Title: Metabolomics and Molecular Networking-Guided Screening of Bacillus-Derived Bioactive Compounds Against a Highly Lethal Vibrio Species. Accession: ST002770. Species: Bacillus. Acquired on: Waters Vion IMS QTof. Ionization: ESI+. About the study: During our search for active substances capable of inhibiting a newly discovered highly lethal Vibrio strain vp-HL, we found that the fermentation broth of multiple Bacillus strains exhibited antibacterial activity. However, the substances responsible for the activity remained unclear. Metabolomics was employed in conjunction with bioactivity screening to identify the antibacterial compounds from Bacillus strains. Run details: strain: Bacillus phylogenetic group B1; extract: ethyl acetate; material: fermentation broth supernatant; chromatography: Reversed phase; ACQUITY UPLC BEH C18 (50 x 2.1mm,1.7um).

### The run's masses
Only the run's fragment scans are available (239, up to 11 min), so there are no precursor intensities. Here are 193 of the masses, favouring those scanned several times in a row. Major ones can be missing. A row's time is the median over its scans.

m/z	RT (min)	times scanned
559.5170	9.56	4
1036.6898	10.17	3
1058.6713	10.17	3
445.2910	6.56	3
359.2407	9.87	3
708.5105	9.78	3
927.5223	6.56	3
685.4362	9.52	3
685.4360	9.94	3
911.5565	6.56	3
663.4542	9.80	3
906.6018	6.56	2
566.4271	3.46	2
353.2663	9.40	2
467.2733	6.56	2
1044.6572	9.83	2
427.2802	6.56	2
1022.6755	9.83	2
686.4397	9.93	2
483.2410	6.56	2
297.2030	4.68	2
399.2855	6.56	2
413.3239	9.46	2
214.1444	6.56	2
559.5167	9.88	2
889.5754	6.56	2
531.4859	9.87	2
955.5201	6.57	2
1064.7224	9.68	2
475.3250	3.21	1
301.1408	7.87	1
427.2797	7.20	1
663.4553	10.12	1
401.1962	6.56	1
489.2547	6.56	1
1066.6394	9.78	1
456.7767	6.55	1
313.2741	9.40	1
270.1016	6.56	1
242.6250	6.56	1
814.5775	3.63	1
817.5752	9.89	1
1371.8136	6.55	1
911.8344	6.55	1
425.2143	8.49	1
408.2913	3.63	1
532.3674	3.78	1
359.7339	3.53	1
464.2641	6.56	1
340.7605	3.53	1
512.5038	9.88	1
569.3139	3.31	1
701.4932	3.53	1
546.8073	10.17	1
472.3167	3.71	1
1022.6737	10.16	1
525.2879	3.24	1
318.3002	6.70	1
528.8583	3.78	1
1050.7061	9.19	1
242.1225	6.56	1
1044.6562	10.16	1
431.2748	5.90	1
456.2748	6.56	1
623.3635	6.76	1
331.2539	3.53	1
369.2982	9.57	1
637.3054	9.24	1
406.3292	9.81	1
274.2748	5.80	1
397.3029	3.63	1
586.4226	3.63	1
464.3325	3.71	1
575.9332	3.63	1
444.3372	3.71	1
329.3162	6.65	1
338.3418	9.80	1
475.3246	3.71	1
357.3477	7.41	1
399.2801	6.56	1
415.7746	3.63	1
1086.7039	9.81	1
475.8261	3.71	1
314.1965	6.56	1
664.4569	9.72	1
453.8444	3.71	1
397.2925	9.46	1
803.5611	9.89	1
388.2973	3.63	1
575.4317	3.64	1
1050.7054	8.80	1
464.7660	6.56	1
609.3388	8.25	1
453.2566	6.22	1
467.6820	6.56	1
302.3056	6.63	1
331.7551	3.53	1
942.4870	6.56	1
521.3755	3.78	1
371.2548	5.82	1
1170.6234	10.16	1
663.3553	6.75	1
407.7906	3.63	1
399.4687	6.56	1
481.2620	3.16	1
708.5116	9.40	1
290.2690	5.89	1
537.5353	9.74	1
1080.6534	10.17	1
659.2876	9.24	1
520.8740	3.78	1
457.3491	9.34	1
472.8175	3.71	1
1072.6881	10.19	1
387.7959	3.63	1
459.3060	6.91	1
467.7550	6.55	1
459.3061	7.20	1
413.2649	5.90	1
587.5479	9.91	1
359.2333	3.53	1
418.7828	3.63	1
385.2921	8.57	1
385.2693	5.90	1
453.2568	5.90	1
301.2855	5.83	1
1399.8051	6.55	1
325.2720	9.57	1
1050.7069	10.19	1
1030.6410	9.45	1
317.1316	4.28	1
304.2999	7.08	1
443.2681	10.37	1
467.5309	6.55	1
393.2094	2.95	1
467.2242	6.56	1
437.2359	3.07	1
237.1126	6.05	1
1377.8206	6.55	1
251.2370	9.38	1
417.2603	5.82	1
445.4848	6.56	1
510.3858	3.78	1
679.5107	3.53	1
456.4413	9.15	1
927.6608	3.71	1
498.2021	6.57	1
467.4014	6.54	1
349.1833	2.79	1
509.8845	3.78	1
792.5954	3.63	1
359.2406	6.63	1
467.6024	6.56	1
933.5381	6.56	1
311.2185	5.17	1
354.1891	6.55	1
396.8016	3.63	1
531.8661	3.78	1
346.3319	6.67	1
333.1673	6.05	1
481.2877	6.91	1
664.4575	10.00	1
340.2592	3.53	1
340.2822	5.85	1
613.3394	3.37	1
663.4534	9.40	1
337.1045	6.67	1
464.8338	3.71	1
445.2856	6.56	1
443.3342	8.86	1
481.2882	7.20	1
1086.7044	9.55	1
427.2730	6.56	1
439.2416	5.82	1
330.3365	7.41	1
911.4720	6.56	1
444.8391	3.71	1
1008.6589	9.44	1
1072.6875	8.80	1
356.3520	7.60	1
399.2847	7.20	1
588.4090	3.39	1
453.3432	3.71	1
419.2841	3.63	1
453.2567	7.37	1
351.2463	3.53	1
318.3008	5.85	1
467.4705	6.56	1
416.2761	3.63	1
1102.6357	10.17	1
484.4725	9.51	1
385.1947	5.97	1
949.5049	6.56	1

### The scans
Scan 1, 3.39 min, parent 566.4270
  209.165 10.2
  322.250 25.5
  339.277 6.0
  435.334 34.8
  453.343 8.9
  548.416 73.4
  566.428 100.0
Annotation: Tentatively O=C1CCCCCNC(=O)CCCCCNC(=O)CCCCCNC(=O)CCCCCNC(=O)CCCCCN1 (C30H55N5O5, [M+H]+). Confidence 0.65. Class: Lactams.
Structure candidates for C30H55N5O5 [M+H]+, most likely first: O=C1CCCCCNC(=O)CCCCCNC(=O)CCCCCNC(=O)CCCCCNC(=O)CCCCCN1 (0.65) | other (0.35)
Fragment ions: m/z 209.165 C12H21N2O+ | m/z 322.250 C18H32N3O2+ | m/z 435.334 C24H43N4O3+ | m/z 453.343 C24H45N4O4+ | m/z 548.416 C30H54N5O4+ (H2O lost) | m/z 566.428 C30H56N5O5+ (precursor)

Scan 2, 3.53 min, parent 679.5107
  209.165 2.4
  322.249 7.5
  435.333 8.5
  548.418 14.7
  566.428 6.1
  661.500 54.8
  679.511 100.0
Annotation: Tentatively O=C1CCCCCNC(=O)CCCCCNC(=O)CCCCCNC(=O)CCCCCNC(=O)CCCCCNC(=O)CCCCCN1 (C36H66N6O6, [M+H]+). Confidence 0.58.
Structure candidates for C36H66N6O6 [M+H]+, most likely first: O=C1CCCCCNC(=O)CCCCCNC(=O)CCCCCNC(=O)CCCCCNC(=O)CCCCCNC(=O)CCCCCN1 (0.58) | other (0.42)
Fragment ions: m/z 209.165 C12H21N2O+ | m/z 322.249 C18H32N3O2+ | m/z 435.333 C24H43N4O3+ | m/z 548.418 C30H54N5O4+ | m/z 566.428 C30H56N5O5+ | m/z 661.500 C36H65N6O5+ (H2O lost) | m/z 679.511 C36H67N6O6+ (precursor)

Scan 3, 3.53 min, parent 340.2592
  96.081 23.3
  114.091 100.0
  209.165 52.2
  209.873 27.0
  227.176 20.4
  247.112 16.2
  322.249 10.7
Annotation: Tentatively O=C1CCCCCNC(=O)CCCCCNC(=O)CCCCCN1 (C18H33N3O3, [M+H]+). Confidence 0.67.
Structure candidates, most likely first: O=C1CCCCCNC(=O)CCCCCNC(=O)CCCCCN1 as [M+H]+ (0.67) | 6-[6-(6-aminohexanoylamino)hexanoylamino]hexanoic acid, NCCCCCC(=O)NCCCCCC(=O)NCCCCCC(=O)O as [M+H-H2O]+ (0.05) | other (0.28)
Fragment ions: m/z 96.081 C6H10N+ | m/z 114.091 C6H12NO+ | m/z 209.165 C12H21N2O+ | m/z 227.176 C12H23N2O2+ | m/z 322.249 C18H32N3O2+ (H2O lost)

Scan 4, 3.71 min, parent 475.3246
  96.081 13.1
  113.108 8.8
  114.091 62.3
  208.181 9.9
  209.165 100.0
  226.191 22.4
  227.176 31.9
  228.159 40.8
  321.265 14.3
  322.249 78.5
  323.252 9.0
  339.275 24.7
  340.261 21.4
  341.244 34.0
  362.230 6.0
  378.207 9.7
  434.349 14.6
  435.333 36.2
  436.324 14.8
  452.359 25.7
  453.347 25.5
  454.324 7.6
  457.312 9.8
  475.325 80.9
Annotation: [M+Na]+ of C24H44N4O4, probably O=C1CCCCCNC(=O)CCCCCNC(=O)CCCCCNC(=O)CCCCCN1. Confidence 0.73. Class: Lactams. Another ion of the same compound would help confirm this.
Fragment ions: m/z 96.081 C6H10N+ | m/z 113.108 C6H13N2+ | m/z 114.091 C6H12NO+ | m/z 208.181 C12H22N3+ | m/z 209.165 C12H21N2O+ | m/z 226.191 C12H24N3O+ | m/z 228.159 C12H22NO3+ | m/z 321.265 C18H33N4O+ | m/z 322.249 C18H32N3O2+ | m/z 362.230 C19H33NNaO4+ | m/z 435.333 C24H43N4O3+ (HNaO lost) | m/z 475.325 C24H44N4NaO4+ (precursor)

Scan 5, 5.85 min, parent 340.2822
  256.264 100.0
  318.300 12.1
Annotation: C18H39NNaO3+; most likely C18H39NO3 as [M+Na]+. No structure assigned. Confidence 0.78. Class: Organonitrogen compounds. Another ion of the same compound would help confirm this.
Fragment ions: m/z 256.264 C16H34NO+ (C2H5NaO2 lost)

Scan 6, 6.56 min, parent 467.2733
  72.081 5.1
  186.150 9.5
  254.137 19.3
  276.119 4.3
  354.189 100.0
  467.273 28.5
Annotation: C22H40N2NaO7+; most likely C22H40N2O7 as [M+Na]+. No structure assigned. Confidence 0.98. Class: Peptidomimetics.
Fragment ions: m/z 72.081 C4H10N+ | m/z 186.150 C10H20NO2+ | m/z 254.137 C11H21NNaO4+ | m/z 276.119 C13H19NNaO4+ | m/z 467.273 C22H40N2NaO7+ (precursor)

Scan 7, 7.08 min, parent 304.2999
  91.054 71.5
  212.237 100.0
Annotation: [M]+ of C21H38N: Benzododecinium, CCCCCCCCCCCC[N+](C)(C)Cc1ccccc1, or an isomer much like it. Confidence 0.97. Class: Benzene and substituted derivatives.
Fragment ions: m/z 91.054 C7H7+ | m/z 212.237 C14H30N+ (C7H8 lost)

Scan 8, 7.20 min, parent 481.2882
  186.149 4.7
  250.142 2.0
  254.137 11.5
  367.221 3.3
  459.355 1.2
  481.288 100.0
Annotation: C23H42N2NaO7+; most likely C23H42N2O7 as [M+Na]+. No structure assigned. Confidence 0.98. Class: Peptidomimetics.
Structure candidates for C23H42N2O7 [M+Na]+, most likely first: Subenniatin B, CCC(C)C(C(=O)OC(C(=O)N(C)C(C(=O)O)C(C)C)C(C)C)N(C)C(=O)C(O)C(C)C (0.04) | COC(=O)C(C(C)C)N(C)C(=O)C(OC(=O)C(C(C)C)N(C)C(=O)C(O)C(C)C)C(C)C (in silico) (0.03) | CC(C)CC(C(=O)O)N(C)C(=O)C(OC(=O)C(C(C)C)N(C)C(=O)C(O)C(C)C)C(C)C (in silico) (0.03) | other (0.90)
Fragment ions: m/z 186.149 C10H20NO2+ | m/z 250.142 C12H21NNaO3+ | m/z 254.137 C11H21NNaO4+ | m/z 481.288 C23H42N2NaO7+ (precursor)

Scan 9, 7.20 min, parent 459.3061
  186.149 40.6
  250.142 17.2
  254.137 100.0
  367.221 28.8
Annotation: Elutes with scan 8, and the two masses fit one molecule, C23H42N2O7, as [M+Na]+ there and [M+H]+ here. The ion is then C23H43N2O7+.
Fragment ions: m/z 186.149 C10H20NO2+

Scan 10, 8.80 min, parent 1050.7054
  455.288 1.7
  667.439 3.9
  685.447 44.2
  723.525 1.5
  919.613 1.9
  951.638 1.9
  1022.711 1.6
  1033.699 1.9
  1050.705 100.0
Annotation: [M+H]+ of C54H95N7O13; a weak lead is CCC(C)CCCCCCCCCC1CC(=O)NC(CC(=O)O)C(=O)NC(CC(C)C)C(=O)NC(CC(C)C)C(=O)NC(C(C)C)C(=O)NC(CCC(=O)O)C(=O)NC(CC(C)C)C(=O)NC(CC(C)C)C(=O)O1 or something close to it. Confidence 0.51. Class: Peptidomimetics.
Fragment ions: m/z 951.638 C49H87N6O12+ (C5H9NO lost) | m/z 1050.705 C54H96N7O13+ (precursor)

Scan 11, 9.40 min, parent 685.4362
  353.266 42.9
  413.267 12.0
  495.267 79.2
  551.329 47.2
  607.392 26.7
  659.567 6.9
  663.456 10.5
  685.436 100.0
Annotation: Tentatively Tris(2,4-di-tert-butylphenyl)phosphate, CC(C)(C)c1ccc(OP(=O)(Oc2ccc(C(C)(C)C)cc2C(C)(C)C)Oc2ccc(C(C)(C)C)cc2C(C)(C)C)c(C(C)(C)C)c1 (C42H63O4P, [M+Na]+). Confidence 0.59.
Structure candidates for C42H63O4P [M+Na]+, most likely first: Tris(2,4-di-tert-butylphenyl)phosphate, CC(C)(C)c1ccc(OP(=O)(Oc2ccc(C(C)(C)C)cc2C(C)(C)C)Oc2ccc(C(C)(C)C)cc2C(C)(C)C)c(C(C)(C)C)c1 (0.59) | tris(3,5-ditert-butylphenyl) phosphate, CC(C)(C)c1cc(OP(=O)(Oc2cc(C(C)(C)C)cc(C(C)(C)C)c2)Oc2cc(C(C)(C)C)cc(C(C)(C)C)c2)cc(C(C)(C)C)c1 (0.05) | other (0.36)
Fragment ions: m/z 495.267 C30H40O4P+ | m/z 685.436 C42H63NaO4P+ (precursor)

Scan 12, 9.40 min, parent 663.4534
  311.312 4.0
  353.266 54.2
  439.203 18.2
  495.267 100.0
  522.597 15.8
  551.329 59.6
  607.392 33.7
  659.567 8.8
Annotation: [M+H]+ of C42H63O4P, probably Tris(2,4-di-tert-butylphenyl)phosphate, CC(C)(C)c1ccc(OP(=O)(Oc2ccc(C(C)(C)C)cc2C(C)(C)C)Oc2ccc(C(C)(C)C)cc2C(C)(C)C)c(C(C)(C)C)c1. Confidence 0.76. Class: Organic phosphoric acids and derivatives.
Structure candidates for C42H63O4P [M+H]+, most likely first: Tris(2,4-di-tert-butylphenyl)phosphate, CC(C)(C)c1ccc(OP(=O)(Oc2ccc(C(C)(C)C)cc2C(C)(C)C)Oc2ccc(C(C)(C)C)cc2C(C)(C)C)c(C(C)(C)C)c1 (0.76) | tris(3,5-ditert-butylphenyl) phosphate, CC(C)(C)c1cc(OP(=O)(Oc2cc(C(C)(C)C)cc(C(C)(C)C)c2)Oc2cc(C(C)(C)C)cc(C(C)(C)C)c2)cc(C(C)(C)C)c1 (0.04) | other (0.20)
Fragment ions: m/z 439.203 C26H32O4P+ | m/z 495.267 C30H40O4P+ | m/z 551.329 C34H48O4P+ | m/z 607.392 C38H56O4P+ (C4H8 lost)

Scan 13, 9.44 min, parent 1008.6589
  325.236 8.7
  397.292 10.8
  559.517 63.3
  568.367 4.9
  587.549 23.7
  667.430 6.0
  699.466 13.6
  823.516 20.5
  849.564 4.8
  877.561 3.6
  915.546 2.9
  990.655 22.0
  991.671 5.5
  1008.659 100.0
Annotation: C51H90N7O13+; most likely C51H89N7O13 as [M+H]+. No structure assigned. Confidence 0.71. Class: Peptidomimetics. This scan alone may not settle the call.
Structure candidates for C51H89N7O13 [M+H]+, most likely first: Surfactin A, CC(C)CCCCCCCC1CC(=O)NC(CCC(=O)O)C(=O)NC(CC(C)C)C(=O)NC(CC(C)C)C(=O)NC(C(C)C)C(=O)NC(CC(=O)O)C(=O)NC(CC(C)C)C(=O)NC(CC(C)C)C(=O)O1 (0.12) | CCC(C)CCCCCCC1CC(=O)NC(CCC(=O)O)C(=O)NC(CC(C)C)C(=O)NC(CC(C)C)C(=O)NC(C(C)C)C(=O)NC(CC(=O)O)C(=O)NC(CC(C)C)C(=O)NC(CC(C)C)C(=O)O1 (0.04) | CC(C)CCCCCCCCC1CC(=O)NC(CCC(=O)O)C(=O)NC(CC(C)C)C(=O)NC(CC(C)C)C(=O)NC(C(C)C)C(=O)NC(CC(=O)O)C(=O)NC(CC(C)C)C(=O)NC(C(C)C)C(=O)O1 (0.03) | other (0.81)
Fragment ions: m/z 877.561 C45H77N6O11+ | m/z 1008.659 C51H90N7O13+ (precursor)

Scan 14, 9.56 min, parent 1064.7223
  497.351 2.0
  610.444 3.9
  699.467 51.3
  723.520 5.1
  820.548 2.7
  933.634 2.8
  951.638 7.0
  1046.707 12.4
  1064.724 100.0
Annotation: C55H98N7O13+; most likely C55H97N7O13 as [M+H]+. No structure assigned. Confidence 0.78. Class: Peptidomimetics.
Fragment ions: m/z 820.548 C43H74N5O10+ | m/z 1046.707 C55H96N7O12+ (H2O lost) | m/z 1064.724 C55H98N7O13+ (precursor)

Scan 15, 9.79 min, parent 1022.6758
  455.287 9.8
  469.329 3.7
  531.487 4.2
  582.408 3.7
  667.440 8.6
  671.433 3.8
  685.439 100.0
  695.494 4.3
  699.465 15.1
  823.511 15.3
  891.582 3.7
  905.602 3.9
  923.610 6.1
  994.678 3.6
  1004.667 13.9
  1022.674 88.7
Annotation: [M+H]+ of C52H91N7O13; probably Surfactin B, CC(C)CCCCCCCCC1CC(=O)NC(CCC(=O)O)C(=O)NC(CC(C)C)C(=O)NC(CC(C)C)C(=O)NC(C(C)C)C(=O)NC(CC(=O)O)C(=O)NC(CC(C)C)C(=O)NC(CC(C)C)C(=O)O1 or a near isomer. Confidence 0.89. Class: Peptidomimetics.
Fragment ions: m/z 823.511 C44H73NO13+• | m/z 1004.667 C52H90N7O12+ (H2O lost) | m/z 1022.674 C52H92N7O13+ (precursor)

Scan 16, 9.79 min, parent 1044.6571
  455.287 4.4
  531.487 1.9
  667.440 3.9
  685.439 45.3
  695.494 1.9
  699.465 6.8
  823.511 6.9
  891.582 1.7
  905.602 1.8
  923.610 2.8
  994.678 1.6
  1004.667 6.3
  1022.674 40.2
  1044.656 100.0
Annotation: Appears at about the same time as scan 15, and the two masses fit one molecule, C52H91N7O13, as [M+H]+ there and [M+Na]+ here. [M+Na]+ of C52H91N7O13; probably Surfactin B, CC(C)CCCCCCCCC1CC(=O)NC(CCC(=O)O)C(=O)NC(CC(C)C)C(=O)NC(CC(C)C)C(=O)NC(C(C)C)C(=O)NC(CC(=O)O)C(=O)NC(CC(C)C)C(=O)NC(CC(C)C)C(=O)O1 or a near isomer. Confidence 0.77.

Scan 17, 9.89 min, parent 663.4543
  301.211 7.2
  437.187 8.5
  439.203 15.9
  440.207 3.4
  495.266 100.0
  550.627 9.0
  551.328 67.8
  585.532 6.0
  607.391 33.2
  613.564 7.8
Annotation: [M+H]+ of C42H63O4P, probably Tris(2,4-di-tert-butylphenyl)phosphate, CC(C)(C)c1ccc(OP(=O)(Oc2ccc(C(C)(C)C)cc2C(C)(C)C)Oc2ccc(C(C)(C)C)cc2C(C)(C)C)c(C(C)(C)C)c1. Confidence 0.78. Class: Organic phosphoric acids and derivatives.
Structure candidates for C42H63O4P [M+H]+, most likely first: Tris(2,4-di-tert-butylphenyl)phosphate, CC(C)(C)c1ccc(OP(=O)(Oc2ccc(C(C)(C)C)cc2C(C)(C)C)Oc2ccc(C(C)(C)C)cc2C(C)(C)C)c(C(C)(C)C)c1 (0.78) | tris(3,5-ditert-butylphenyl) phosphate, CC(C)(C)c1cc(OP(=O)(Oc2cc(C(C)(C)C)cc(C(C)(C)C)c2)Oc2cc(C(C)(C)C)cc(C(C)(C)C)c2)cc(C(C)(C)C)c1 (0.04) | other (0.18)
Fragment ions: m/z 437.187 C26H30O4P+ | m/z 439.203 C26H32O4P+ | m/z 495.266 C30H40O4P+ | m/z 551.328 C34H48O4P+ | m/z 607.391 C38H56O4P+ (C4H8 lost)

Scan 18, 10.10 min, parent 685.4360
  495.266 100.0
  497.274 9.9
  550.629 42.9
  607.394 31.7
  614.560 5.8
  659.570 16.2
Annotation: [M+Na]+ of C42H63O4P; a weak lead is Tris(2,4-di-tert-butylphenyl)phosphate, CC(C)(C)c1ccc(OP(=O)(Oc2ccc(C(C)(C)C)cc2C(C)(C)C)Oc2ccc(C(C)(C)C)cc2C(C)(C)C)c(C(C)(C)C)c1 or something close to it. This scan alone may not settle the call. Confidence 0.67.
Structure candidates for C42H63O4P [M+Na]+, most likely first: Tris(2,4-di-tert-butylphenyl)phosphate, CC(C)(C)c1ccc(OP(=O)(Oc2ccc(C(C)(C)C)cc2C(C)(C)C)Oc2ccc(C(C)(C)C)cc2C(C)(C)C)c(C(C)(C)C)c1 (0.23) | other (0.77)
Fragment ions: m/z 607.394 C38H56O4P+ (C4H7Na lost)

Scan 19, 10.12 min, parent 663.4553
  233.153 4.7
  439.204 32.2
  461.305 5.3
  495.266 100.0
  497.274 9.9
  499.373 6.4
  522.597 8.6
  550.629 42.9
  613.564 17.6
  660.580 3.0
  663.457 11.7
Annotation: C42H64O4P+; most likely C42H63O4P as [M+H]+. No structure assigned. This scan alone may not settle the call. Confidence 0.77.
Structure candidates for C42H63O4P [M+H]+, most likely first: Tris(2,4-di-tert-butylphenyl)phosphate, CC(C)(C)c1ccc(OP(=O)(Oc2ccc(C(C)(C)C)cc2C(C)(C)C)Oc2ccc(C(C)(C)C)cc2C(C)(C)C)c(C(C)(C)C)c1 (0.14) | other (0.86)
Fragment ions: m/z 439.204 C26H32O4P+ | m/z 495.266 C30H40O4P+ | m/z 663.457 C42H64O4P+ (precursor)

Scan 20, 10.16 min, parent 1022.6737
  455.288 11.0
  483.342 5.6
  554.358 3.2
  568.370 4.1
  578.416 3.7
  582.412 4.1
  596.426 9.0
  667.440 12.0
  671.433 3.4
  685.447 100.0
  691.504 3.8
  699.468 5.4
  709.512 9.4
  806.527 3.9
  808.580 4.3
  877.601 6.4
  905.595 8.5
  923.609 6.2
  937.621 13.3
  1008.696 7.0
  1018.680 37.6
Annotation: [M+H]+ of C52H91N7O13; probably Surfactin B, CC(C)CCCCCCCCC1CC(=O)NC(CCC(=O)O)C(=O)NC(CC(C)C)C(=O)NC(CC(C)C)C(=O)NC(C(C)C)C(=O)NC(CC(=O)O)C(=O)NC(CC(C)C)C(=O)NC(CC(C)C)C(=O)O1 or a near isomer. Confidence 0.87. Class: Peptidomimetics.
Fragment ions: m/z 937.621 C48H85N6O12+ (C4H7NO lost)

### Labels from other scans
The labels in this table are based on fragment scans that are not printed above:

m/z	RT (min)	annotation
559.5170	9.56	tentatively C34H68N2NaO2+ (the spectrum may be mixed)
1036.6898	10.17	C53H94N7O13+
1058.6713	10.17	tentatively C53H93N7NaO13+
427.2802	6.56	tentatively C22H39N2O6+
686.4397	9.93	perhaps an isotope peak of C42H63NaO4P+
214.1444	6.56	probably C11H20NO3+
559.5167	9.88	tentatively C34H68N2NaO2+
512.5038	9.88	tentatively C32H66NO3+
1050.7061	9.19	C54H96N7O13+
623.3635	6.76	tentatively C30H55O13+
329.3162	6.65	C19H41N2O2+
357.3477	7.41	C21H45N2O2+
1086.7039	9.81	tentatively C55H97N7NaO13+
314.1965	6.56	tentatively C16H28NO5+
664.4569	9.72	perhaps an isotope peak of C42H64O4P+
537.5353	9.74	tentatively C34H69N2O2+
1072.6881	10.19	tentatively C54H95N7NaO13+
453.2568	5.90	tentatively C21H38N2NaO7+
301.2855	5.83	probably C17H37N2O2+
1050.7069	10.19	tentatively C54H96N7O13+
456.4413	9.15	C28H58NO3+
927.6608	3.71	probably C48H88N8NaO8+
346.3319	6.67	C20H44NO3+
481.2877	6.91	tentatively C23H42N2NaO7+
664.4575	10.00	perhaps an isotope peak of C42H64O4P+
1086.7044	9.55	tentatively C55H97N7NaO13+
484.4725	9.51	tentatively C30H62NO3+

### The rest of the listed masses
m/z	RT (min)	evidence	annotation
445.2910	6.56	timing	probably [M+H]+ of the molecule that gives 467.2733 (C22H40N2O7)
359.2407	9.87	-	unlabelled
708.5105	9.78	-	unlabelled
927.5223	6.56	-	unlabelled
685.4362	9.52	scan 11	tentatively Tris(2,4-di-tert-butylphenyl)phosphate, C42H63O4P [M+Na]+, usually a lab contaminant
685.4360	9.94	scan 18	tentatively Tris(2,4-di-tert-butylphenyl)phosphate or an isomer, C42H63O4P [M+Na]+, usually a lab contaminant
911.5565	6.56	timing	probably [2M+Na]+ of the molecule that gives 467.2733 (C22H40N2O7)
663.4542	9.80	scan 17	likely Tris(2,4-di-tert-butylphenyl)phosphate, C42H63O4P [M+H]+, usually a lab contaminant
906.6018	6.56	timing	probably [2M+NH4]+ of the molecule that gives 467.2733 (C22H40N2O7)
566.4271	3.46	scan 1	tentatively O=C1CCCCCNC(=O)CCCCCNC(=O)CCCCCNC(=O)CCCCCNC(=O)CCCCCN1, C30H55N5O5 [M+H]+, usually a lab contaminant
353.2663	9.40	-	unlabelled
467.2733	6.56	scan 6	probably C22H40N2O7 [M+Na]+
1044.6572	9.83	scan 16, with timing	probably [M+Na]+ of the molecule that gives 1022.6755 (likely Surfactin B or an isomer)
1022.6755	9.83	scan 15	likely Surfactin B or an isomer, C52H91N7O13 [M+H]+
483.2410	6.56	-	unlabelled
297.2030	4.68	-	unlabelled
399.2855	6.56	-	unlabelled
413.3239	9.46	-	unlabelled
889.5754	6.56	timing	probably [2M+H]+ of the molecule that gives 467.2733 (C22H40N2O7)
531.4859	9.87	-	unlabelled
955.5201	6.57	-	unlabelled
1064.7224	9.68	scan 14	probably C55H97N7O13 [M+H]+
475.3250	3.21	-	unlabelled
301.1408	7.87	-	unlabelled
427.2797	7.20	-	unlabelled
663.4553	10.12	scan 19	probably C42H63O4P [M+H]+
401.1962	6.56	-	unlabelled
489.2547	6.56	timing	probably [M+2Na-H]+ of the molecule that gives 467.2733 (C22H40N2O7)
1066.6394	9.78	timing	probably [M+2Na-H]+ of the molecule that gives 1022.6755 (likely Surfactin B or an isomer)
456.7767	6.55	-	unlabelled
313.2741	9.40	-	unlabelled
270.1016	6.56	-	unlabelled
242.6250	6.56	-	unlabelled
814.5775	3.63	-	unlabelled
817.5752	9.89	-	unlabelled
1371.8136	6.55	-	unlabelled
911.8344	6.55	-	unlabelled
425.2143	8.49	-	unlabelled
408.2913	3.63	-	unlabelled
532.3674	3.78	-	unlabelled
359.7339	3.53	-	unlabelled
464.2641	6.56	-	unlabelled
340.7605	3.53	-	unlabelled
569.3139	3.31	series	probably an ethoxylated polymer, one of a series 44.026 Da apart in neutral mass
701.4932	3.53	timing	probably [M+Na]+ of the molecule that gives 679.5107 (C36H66N6O6), usually a lab contaminant
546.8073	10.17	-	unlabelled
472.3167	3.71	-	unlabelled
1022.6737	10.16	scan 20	likely Surfactin B or an isomer, C52H91N7O13 [M+H]+
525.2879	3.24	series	probably an ethoxylated polymer, one of a series 44.026 Da apart in neutral mass
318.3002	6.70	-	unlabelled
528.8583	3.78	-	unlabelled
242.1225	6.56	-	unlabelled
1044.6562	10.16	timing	probably [M+Na]+ of the molecule that gives 1022.6737 (likely Surfactin B or an isomer)
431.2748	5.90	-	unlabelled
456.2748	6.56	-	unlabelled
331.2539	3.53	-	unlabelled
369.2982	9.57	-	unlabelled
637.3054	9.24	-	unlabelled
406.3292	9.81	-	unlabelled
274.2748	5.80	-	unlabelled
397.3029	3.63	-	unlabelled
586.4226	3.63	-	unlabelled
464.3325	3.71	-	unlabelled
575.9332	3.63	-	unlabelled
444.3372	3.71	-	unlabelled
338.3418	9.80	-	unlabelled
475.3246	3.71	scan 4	likely O=C1CCCCCNC(=O)CCCCCNC(=O)CCCCCNC(=O)CCCCCN1, C24H44N4O4 [M+Na]+, usually a lab contaminant
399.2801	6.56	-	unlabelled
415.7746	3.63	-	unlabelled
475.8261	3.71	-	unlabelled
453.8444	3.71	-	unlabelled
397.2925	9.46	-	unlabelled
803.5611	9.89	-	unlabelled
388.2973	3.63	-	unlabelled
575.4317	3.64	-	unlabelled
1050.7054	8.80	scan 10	tentatively CCC(C)CCCCCCCCCC1CC(=O)NC(CC(=O)O)C(=O)NC(CC(C)C)C(=O)NC(CC(C)C)C(=O)NC(C(C)C)C(=O)NC(CCC(=O)O)C(=O)NC(CC(C)C)C(=O)NC(CC(C)C)C(=O)O1 or an isomer, C54H95N7O13 [M+H]+
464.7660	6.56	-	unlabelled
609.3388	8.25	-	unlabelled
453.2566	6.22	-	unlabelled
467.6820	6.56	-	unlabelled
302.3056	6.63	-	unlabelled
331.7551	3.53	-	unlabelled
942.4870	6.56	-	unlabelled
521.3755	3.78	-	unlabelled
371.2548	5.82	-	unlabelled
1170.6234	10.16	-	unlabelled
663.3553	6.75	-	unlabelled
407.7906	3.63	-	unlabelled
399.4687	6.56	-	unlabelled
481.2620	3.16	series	probably an ethoxylated polymer, one of a series 44.026 Da apart in neutral mass
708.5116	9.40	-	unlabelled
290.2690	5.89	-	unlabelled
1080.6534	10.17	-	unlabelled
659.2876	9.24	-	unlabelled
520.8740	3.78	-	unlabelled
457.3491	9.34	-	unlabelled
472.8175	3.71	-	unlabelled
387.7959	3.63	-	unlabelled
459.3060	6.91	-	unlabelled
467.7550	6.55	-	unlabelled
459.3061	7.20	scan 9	probably C23H42N2O7 [M+H]+
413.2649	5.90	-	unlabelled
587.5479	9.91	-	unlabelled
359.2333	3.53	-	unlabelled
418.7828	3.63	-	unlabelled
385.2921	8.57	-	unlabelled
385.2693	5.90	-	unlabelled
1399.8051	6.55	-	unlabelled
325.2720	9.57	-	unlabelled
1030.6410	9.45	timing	probably [M+Na]+ of the molecule that gives 1008.6589 (C51H89N7O13)
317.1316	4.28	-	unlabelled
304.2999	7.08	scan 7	Benzododecinium or an isomer, C21H38N [M]+, usually a lab contaminant
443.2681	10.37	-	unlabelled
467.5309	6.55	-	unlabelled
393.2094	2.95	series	probably an ethoxylated polymer, one of a series 44.026 Da apart in neutral mass
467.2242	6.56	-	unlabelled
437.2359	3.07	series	probably an ethoxylated polymer, one of a series 44.026 Da apart in neutral mass
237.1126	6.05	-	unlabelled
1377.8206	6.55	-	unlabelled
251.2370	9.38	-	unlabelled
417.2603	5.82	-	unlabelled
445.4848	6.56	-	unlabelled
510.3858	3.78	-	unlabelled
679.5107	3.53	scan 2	tentatively O=C1CCCCCNC(=O)CCCCCNC(=O)CCCCCNC(=O)CCCCCNC(=O)CCCCCNC(=O)CCCCCN1, C36H66N6O6 [M+H]+, usually a lab contaminant
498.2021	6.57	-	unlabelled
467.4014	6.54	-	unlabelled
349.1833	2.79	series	probably an ethoxylated polymer, one of a series 44.026 Da apart in neutral mass
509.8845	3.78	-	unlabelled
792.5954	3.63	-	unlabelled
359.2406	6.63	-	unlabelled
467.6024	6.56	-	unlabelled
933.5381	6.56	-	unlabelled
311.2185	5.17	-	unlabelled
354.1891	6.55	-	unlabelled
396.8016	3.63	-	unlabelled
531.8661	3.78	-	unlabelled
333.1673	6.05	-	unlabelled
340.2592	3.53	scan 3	tentatively O=C1CCCCCNC(=O)CCCCCNC(=O)CCCCCN1, C18H33N3O3 [M+H]+, usually a lab contaminant
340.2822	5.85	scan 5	probably C18H39NO3 [M+Na]+
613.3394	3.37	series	probably an ethoxylated polymer, one of a series 44.026 Da apart in neutral mass
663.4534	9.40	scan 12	likely Tris(2,4-di-tert-butylphenyl)phosphate, C42H63O4P [M+H]+, usually a lab contaminant
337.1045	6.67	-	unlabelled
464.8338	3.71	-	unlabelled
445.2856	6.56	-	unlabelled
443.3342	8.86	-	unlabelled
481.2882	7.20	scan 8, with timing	probably [M+Na]+ of the molecule that gives 459.3061 (C23H42N2O7)
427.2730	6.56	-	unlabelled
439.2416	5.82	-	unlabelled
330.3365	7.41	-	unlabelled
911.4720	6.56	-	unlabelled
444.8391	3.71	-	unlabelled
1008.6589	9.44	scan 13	probably C51H89N7O13 [M+H]+
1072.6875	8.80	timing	probably [M+Na]+ of the molecule that gives 1050.7054 (C54H95N7O13)
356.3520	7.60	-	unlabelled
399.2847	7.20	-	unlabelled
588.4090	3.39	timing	probably [M+Na]+ of the molecule that gives 566.4271 (C30H55N5O5), usually a lab contaminant
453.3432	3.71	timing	probably [M+H]+ of the molecule that gives 475.3246 (likely O=C1CCCCCNC(=O)CCCCCNC(=O)CCCCCNC(=O)CCCCCN1), usually a lab contaminant
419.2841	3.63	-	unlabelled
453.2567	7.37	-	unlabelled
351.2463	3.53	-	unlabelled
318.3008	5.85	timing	probably [M+H]+ of the molecule that gives 340.2822 (C18H39NO3)
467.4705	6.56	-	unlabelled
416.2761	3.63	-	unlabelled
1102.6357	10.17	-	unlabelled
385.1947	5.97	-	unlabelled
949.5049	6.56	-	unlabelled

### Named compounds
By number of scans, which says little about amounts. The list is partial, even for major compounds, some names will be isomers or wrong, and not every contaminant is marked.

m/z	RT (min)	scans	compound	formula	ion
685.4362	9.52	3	tentatively Tris(2,4-di-tert-butylphenyl)phosphate, usually a lab contaminant	C42H63O4P	[M+Na]+
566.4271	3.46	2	tentatively O=C1CCCCCNC(=O)CCCCCNC(=O)CCCCCNC(=O)CCCCCNC(=O)CCCCCN1, usually a lab contaminant	C30H55N5O5	[M+H]+
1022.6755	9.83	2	likely Surfactin B or an isomer	C52H91N7O13	[M+H]+
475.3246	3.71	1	likely O=C1CCCCCNC(=O)CCCCCNC(=O)CCCCCNC(=O)CCCCCN1, usually a lab contaminant	C24H44N4O4	[M+Na]+
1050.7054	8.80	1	tentatively CCC(C)CCCCCCCCCC1CC(=O)NC(CC(=O)O)C(=O)NC(CC(C)C)C(=O)NC(CC(C)C)C(=O)NC(C(C)C)C(=O)NC(CCC(=O)O)C(=O)NC(CC(C)C)C(=O)NC(CC(C)C)C(=O)O1 or an isomer	C54H95N7O13	[M+H]+
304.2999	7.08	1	Benzododecinium or an isomer, usually a lab contaminant	C21H38N	[M]+
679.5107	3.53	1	tentatively O=C1CCCCCNC(=O)CCCCCNC(=O)CCCCCNC(=O)CCCCCNC(=O)CCCCCNC(=O)CCCCCN1, usually a lab contaminant	C36H66N6O6	[M+H]+
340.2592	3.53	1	tentatively O=C1CCCCCNC(=O)CCCCCNC(=O)CCCCCN1, usually a lab contaminant	C18H33N3O3	[M+H]+